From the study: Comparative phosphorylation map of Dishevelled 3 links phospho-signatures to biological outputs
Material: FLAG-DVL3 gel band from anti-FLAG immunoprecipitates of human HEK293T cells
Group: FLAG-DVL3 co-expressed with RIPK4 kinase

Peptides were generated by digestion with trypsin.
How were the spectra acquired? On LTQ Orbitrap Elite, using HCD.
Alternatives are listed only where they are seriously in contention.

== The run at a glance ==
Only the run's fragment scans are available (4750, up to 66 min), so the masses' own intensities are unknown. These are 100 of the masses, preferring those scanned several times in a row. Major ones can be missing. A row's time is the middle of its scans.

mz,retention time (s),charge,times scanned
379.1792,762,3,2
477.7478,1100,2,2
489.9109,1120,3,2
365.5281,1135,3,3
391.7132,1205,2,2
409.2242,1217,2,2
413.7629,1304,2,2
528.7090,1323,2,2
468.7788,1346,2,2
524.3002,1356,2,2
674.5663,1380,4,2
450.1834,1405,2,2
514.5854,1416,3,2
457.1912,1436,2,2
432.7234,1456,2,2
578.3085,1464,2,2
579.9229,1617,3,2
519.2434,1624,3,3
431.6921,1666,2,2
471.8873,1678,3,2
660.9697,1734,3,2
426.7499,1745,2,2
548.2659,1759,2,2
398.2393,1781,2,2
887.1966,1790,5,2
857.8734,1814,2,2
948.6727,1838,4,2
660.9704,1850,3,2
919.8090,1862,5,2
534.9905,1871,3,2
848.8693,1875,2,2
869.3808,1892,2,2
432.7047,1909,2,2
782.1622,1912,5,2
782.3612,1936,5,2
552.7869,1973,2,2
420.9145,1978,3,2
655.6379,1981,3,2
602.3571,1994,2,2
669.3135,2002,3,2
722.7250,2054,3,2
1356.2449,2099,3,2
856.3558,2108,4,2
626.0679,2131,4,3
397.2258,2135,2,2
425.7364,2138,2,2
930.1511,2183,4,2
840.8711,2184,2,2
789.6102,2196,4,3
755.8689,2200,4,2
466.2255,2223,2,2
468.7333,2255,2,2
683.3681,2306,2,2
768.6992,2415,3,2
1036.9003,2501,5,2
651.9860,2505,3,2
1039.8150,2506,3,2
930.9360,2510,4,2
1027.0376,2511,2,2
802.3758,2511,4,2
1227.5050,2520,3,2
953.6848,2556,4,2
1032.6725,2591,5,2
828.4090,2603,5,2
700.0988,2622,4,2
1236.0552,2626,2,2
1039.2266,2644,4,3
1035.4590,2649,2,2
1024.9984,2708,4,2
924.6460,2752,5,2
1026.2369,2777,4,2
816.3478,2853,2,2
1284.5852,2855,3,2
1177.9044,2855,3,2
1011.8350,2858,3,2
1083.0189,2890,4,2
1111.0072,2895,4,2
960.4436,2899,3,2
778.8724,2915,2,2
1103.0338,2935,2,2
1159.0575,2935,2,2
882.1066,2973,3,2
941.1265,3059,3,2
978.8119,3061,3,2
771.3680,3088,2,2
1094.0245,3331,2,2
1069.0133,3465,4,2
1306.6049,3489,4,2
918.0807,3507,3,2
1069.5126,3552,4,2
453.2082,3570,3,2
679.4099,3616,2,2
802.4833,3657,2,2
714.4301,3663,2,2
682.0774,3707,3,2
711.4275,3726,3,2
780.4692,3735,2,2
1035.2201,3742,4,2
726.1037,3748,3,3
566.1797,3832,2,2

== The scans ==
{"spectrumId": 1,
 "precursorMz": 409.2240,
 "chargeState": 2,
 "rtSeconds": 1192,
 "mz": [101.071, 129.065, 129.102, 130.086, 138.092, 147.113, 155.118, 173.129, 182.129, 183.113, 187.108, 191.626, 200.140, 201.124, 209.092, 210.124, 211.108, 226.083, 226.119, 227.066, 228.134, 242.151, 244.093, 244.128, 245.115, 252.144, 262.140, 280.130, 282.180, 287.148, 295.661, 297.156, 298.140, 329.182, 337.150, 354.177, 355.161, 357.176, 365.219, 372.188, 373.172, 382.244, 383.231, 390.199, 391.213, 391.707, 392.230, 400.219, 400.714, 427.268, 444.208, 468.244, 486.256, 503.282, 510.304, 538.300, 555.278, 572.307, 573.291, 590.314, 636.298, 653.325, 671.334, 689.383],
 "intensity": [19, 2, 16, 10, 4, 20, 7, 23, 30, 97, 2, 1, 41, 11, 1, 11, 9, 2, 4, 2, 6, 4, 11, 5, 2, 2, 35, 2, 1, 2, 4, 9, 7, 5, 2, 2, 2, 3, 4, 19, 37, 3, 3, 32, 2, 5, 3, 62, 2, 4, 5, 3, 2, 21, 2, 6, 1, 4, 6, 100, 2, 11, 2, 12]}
Matched peaks: 101.07 is a1+, 129.10 is y1-H2O+, 130.09 is y1-NH3+, 147.11 is y1+, 173.13 is int(SL-CO), 183.11 is int(SL-H2O), 187.11 is int(VS), 200.14 is a2+, 201.12 is int(SL), 210.12 is b2-H2O+, 211.11 is b2-NH3+, 228.13 is b2+, 242.15 is int(LQ), 244.09 is int(QD), 244.13 is y2-H2O+, 245.12 is y2-NH3+, 252.14 is y4++, 262.14 is y2+, 287.15 is y5-NH3++, 295.66 is y5++, 297.16 is b3-H2O+, 298.14 is b3-NH3+, 329.18 is int(SLQ), 357.18 is int(LQD), 372.19 is y3-H2O+, 373.17 is y3-NH3+, 390.20 is y3+, 400.22 is precursor-H2O++, 400.71 is precursor-NH3++, 444.21 is int(SLQD), 486.26 is y4-NH3+, 503.28 is y4+, 538.30 is b5-H2O+, 572.31 is y5-H2O+, 573.29 is y5-NH3+, 590.31 is y5+, 653.33 is b6-H2O+, 671.33 is b6+, 689.38 is y6+
Likeliest peptide: QVSLQDK
Assignment confidence: very strong, 99%
Could also be: none
Protein: Chymotrypsinogen A (P00766, Bos taurus) (or a close relative), a common contaminant

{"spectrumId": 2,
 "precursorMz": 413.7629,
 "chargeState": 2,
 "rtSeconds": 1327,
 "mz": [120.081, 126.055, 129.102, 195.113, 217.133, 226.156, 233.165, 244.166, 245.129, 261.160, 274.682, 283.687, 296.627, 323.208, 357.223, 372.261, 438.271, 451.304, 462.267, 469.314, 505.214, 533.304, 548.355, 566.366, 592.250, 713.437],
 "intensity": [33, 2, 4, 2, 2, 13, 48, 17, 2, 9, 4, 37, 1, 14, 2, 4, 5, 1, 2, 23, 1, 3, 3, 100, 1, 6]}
Matched peaks: 120.08 is imm(F), 129.10 is y1-H2O+, 195.11 is int(PP), 217.13 is int(FP-CO), 226.16 is y2-H2O+, 233.17 is a2+, 244.17 is y2+, 245.13 is int(FP), 261.16 is b2+, 283.69 is y5++, 323.21 is int(PPK), 357.22 is y6++, 372.26 is y3+, 451.30 is y4-H2O+, 469.31 is y4+, 566.37 is y5+, 713.44 is y6+
Likeliest peptide: IFPPKPK
Assignment confidence: very strong, 99%
Could also be: none

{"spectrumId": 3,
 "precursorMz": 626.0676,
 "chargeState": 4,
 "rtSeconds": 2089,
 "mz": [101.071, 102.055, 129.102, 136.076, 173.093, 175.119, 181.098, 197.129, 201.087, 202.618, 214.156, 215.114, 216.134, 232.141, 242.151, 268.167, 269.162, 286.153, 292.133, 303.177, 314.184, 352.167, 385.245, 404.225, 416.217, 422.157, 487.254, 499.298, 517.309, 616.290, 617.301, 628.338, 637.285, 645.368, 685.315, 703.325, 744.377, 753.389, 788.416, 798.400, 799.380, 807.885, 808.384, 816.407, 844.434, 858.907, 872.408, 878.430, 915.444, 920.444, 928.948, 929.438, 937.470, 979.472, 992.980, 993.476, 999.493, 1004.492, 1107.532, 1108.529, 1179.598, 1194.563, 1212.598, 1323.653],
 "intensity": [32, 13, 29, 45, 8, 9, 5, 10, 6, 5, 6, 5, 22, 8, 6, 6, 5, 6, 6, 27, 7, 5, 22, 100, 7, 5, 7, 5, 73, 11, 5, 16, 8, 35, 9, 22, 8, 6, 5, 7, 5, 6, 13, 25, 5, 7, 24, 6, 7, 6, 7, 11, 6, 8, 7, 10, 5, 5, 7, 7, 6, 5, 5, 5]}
Matched peaks: 101.07 is imm(Q), 102.06 is imm(E), 136.08 is imm(Y), 173.09 is int(TA), 175.12 is y1+, 201.09 is int(AE), 202.62 is y4++, 214.16 is int(LQ-CO), 215.11 is y2-NH3+, 216.13 is b2+, 232.14 is y2+, 242.15 is int(LQ), 269.16 is b3-H2O+, 286.15 is y3-NH3+, 303.18 is y3+, 314.18 is y6-H2O++, 352.17 is b7++, 404.23 is y4+, 416.22 is b4+, 422.16 is int(YEE), 487.25 is b5+, 499.30 is y5-H2O+, 517.31 is y5+, 616.29 is b6+, 628.34 is y6-NH3+, 645.37 is y6+, 685.32 is b7-H2O+, 703.33 is b7+, 753.39 is y13-NH3++, 788.42 is a8+, 798.40 is b8-H2O+, 799.38 is b8-NH3+, 807.89 is b14++, 816.41 is b8+, 872.41 is b15++, 920.44 is b16-NH3++, 928.95 is b16++, 979.47 is b9+, 992.98 is b17++, 993.48 is b17++ M+1, 1107.53 is b10+, 1108.53 is b10+ M+1, 1179.60 is y10+, 1194.56 is b11+
Likeliest peptide: SKAEAESLYQSKYEELQITAGR
Assignment confidence: very strong, 99%
Could also be: none
Protein: Keratin, type II cytoskeletal 1 (KRT1, P04264) (or a close relative), a common contaminant

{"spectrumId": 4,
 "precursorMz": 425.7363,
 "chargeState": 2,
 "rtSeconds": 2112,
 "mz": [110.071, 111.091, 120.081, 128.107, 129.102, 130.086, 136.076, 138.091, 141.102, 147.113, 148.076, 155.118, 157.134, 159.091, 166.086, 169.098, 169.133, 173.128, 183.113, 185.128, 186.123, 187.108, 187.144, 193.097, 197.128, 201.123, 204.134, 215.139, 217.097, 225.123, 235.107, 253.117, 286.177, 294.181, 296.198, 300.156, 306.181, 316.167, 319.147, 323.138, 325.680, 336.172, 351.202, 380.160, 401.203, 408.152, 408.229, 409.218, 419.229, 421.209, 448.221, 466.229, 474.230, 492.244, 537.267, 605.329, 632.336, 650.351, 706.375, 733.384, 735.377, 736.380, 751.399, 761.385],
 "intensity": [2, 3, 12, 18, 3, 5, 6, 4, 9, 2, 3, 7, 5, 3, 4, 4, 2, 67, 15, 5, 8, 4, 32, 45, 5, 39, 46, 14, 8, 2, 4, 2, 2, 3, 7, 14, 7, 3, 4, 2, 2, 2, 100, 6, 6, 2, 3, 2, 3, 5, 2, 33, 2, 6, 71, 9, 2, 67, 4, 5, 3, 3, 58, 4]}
Matched peaks: 120.08 is imm(F), 157.13 is int(LA-CO), 173.13 is a2+, 183.11 is b2-H2O+, 185.13 is int(LA), 186.12 is y2-H2O+, 187.11 is y2-NH3+, 187.14 is int(TL-CO), 197.13 is int(TL-H2O), 201.12 is b2+, 204.13 is y2+, 215.14 is int(TL), 286.18 is int(TLA), 296.20 is b3-H2O+, 300.16 is int(LAD), 325.68 is y6++, 351.20 is y3+, 401.20 is int(TLAD), 448.22 is y4-H2O+, 466.23 is y4+, 537.27 is y5+, 632.34 is y6-H2O+, 650.35 is y6+, 733.38 is y7-H2O+, 751.40 is y7+
Likeliest peptide: VTLADFKG
Assignment confidence: very strong, 99%
Could also be: none
Protein: Segment polarity protein dishevelled homolog DVL-3 (DVL3, Q92997)

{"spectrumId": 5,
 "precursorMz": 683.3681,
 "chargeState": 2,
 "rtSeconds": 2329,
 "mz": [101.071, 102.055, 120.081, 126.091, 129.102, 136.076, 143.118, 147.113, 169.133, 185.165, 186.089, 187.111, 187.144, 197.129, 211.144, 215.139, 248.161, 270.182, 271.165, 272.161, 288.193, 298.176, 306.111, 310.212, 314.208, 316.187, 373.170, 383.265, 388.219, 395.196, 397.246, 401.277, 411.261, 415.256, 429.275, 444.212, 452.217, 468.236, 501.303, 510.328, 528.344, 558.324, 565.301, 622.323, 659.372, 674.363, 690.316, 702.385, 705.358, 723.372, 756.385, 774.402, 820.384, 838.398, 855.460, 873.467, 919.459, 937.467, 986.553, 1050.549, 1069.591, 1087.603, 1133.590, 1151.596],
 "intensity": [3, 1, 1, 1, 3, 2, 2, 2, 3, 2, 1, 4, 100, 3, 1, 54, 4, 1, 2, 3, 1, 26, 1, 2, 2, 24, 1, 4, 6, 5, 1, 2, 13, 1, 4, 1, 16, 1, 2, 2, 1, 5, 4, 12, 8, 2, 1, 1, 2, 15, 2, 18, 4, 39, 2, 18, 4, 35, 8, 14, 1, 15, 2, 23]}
Matched peaks: 129.10 is y1-H2O+, 147.11 is y1+, 187.14 is a2+, 197.13 is b2-H2O+, 215.14 is b2+, 248.16 is y2+, 272.16 is int(TGI), 288.19 is a3+, 298.18 is b3-H2O+, 306.11 is int(GM[Oxidation]T), 314.21 is int(TIV), 316.19 is b3+, 373.17 is int(VDTG), 388.22 is y4-CH4SO+, 395.20 is y3+, 401.28 is a4+, 411.26 is b4-H2O+, 429.28 is b4+, 452.22 is y4+, 501.30 is y5-CH4SO+, 510.33 is b5-H2O+, 528.34 is b5+, 558.32 is y6-CH4SO+, 565.30 is y5+, 622.32 is y6+, 659.37 is y7-CH4SO+, 674.36 is precursor-H2O++, 705.36 is y7-H2O+, 723.37 is y7+, 774.40 is y8-CH4SO+, 820.38 is y8-H2O+, 838.40 is y8+, 873.47 is y9-CH4SO+, 919.46 is y9-H2O+, 937.47 is y9+, 986.55 is y10-CH4SO+, 1050.55 is y10+, 1087.60 is y11-CH4SO+, 1133.59 is y11-H2O+, 1151.60 is y11+
Likeliest peptide: TLTIVDTGIGM[Oxidation]TK
Assignment confidence: weak, 50%
Could also be: TLTLVDTGIGM[Oxidation]TK (weak, 50%)
The I/L forms fit the peaks equally well.
Protein: Heat shock protein HSP 90-beta (HSP90AB1, P08238) (or a close relative)

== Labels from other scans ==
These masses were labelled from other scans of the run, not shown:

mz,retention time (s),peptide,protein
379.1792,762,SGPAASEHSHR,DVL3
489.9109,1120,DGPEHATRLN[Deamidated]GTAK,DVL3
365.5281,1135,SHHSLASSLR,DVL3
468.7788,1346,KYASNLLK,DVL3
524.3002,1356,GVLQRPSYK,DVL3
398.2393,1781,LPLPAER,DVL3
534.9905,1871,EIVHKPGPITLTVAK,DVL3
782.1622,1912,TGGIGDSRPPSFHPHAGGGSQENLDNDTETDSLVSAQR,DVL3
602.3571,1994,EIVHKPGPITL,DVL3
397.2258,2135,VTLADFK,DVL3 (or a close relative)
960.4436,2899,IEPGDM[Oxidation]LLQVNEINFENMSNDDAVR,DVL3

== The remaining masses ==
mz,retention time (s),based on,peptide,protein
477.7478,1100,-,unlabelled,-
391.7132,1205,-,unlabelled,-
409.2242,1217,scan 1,QVSLQDK,"Chymotrypsinogen A (P00766) of Bos taurus (or a close relative), a contaminant"
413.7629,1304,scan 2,IFPPKPK,-
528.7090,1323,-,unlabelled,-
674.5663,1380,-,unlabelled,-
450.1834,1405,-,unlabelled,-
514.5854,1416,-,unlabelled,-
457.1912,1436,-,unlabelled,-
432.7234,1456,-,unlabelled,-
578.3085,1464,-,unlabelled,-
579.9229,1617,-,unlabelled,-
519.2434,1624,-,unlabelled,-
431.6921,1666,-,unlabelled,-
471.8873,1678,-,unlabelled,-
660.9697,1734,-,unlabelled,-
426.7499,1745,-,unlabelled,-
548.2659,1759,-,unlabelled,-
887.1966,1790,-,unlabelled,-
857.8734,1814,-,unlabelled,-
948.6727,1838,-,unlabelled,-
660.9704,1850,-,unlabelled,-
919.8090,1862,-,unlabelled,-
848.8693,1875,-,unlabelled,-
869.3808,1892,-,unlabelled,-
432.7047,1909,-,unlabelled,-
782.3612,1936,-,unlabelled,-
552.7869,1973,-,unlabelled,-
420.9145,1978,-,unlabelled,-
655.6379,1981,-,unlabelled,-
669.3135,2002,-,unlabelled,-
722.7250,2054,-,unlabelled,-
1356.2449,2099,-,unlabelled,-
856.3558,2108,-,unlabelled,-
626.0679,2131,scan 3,SKAEAESLYQSKYEELQITAGR,"KRT1 (or a close relative), a contaminant"
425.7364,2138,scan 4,VTLADFKG,DVL3
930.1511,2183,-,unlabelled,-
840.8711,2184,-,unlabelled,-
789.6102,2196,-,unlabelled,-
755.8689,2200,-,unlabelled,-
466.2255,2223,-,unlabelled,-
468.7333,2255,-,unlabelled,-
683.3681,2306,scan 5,TLTIVDTGIGM[Oxidation]TK (I or L uncertain),HSP90AB1 (or a close relative)
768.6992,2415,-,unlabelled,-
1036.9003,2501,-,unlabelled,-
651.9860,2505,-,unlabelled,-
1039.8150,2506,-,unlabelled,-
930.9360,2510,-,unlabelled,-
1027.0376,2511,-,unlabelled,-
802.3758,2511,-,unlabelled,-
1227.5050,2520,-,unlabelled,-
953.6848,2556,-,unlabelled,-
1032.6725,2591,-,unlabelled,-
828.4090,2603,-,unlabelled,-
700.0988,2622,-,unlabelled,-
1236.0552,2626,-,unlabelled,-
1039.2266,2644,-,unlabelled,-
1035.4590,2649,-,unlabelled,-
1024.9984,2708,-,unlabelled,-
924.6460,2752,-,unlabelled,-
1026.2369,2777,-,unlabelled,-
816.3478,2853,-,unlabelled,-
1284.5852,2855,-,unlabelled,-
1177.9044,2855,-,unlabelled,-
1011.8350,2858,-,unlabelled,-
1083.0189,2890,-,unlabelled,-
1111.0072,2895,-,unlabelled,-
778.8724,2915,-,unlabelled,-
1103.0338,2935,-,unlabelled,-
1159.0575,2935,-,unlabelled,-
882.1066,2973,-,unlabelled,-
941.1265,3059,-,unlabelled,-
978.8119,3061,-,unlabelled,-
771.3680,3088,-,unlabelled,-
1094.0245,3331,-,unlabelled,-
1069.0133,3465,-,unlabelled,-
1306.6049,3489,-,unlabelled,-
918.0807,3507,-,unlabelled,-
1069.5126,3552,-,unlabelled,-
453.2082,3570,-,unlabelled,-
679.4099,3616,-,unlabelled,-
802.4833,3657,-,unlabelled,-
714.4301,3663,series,"likely a PEG-type polymer or detergent, in a series with steps of C2H4O",-
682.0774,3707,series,"likely a PEG-type polymer or detergent, in a series with steps of C2H4O",-
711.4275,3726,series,"likely a PEG-type polymer or detergent, in a series with steps of C2H4O",-
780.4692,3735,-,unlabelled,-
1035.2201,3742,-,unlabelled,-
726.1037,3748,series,"likely a PEG-type polymer or detergent, in a series with steps of C2H4O",-
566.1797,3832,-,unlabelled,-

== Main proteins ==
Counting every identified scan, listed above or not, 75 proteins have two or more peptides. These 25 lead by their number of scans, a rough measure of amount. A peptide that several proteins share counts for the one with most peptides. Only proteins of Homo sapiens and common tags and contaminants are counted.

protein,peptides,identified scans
"Segment polarity protein dishevelled homolog DVL-3 (DVL3, Q92997)",73,137
"Heat shock protein HSP 90-beta (HSP90AB1, P08238)",38,42
"Keratin, type II cytoskeletal 1 (KRT1, P04264), a common contaminant",35,37
"C-1-tetrahydrofolate synthase, cytoplasmic (MTHFD1, P11586)",33,34
"Chymotrypsinogen A (P00766, Bos taurus), a common contaminant",26,33
"N-alpha-acetyltransferase 15, NatA auxiliary subunit (NAA15, Q9BXJ9)",30,32
"Heterogeneous nuclear ribonucleoprotein U-like protein 1 (HNRNPUL1, Q9BUJ2)",26,32
"Keratin, type I cytoskeletal 10 (KRT10, P13645), a common contaminant",25,27
"Segment polarity protein dishevelled homolog DVL-2 (DVL2, O14641)",18,22
"DNA replication licensing factor MCM3 (MCM3, P25205)",19,19
"RNA-binding protein EWS (EWSR1, Q01844)",14,18
"AP-2 complex subunit alpha-1 (AP2A1, O95782)",17,17
"Keratin, type II cytoskeletal 2 epidermal (KRT2, P35908), a common contaminant",17,17
"DNA replication licensing factor MCM5 (MCM5, P33992)",16,17
"Heat shock protein HSP 90-alpha (HSP90AA1, P07900)",16,16
"Elongation factor 2 (EEF2, P13639)",16,16
"RNA cytosine C(5)-methyltransferase NSUN2 (NSUN2, Q08J23)",15,15
"AP-2 complex subunit beta (AP2B1, P63010)",15,15
"Keratin, type I cytoskeletal 9 (KRT9, P35527), a common contaminant",14,14
"Nucleolar RNA helicase 2 (DDX21, Q9NR30)",14,14
"Pre-mRNA-processing factor 6 (PRPF6, O94906)",13,14
"DNA replication licensing factor MCM4 (MCM4, P33991)",13,13
"Trypsin (P00761, Sus scrofa), a common contaminant",12,13
"DNA replication licensing factor MCM6 (MCM6, Q14566)",12,12
"Endoplasmin (HSP90B1, P14625)",10,10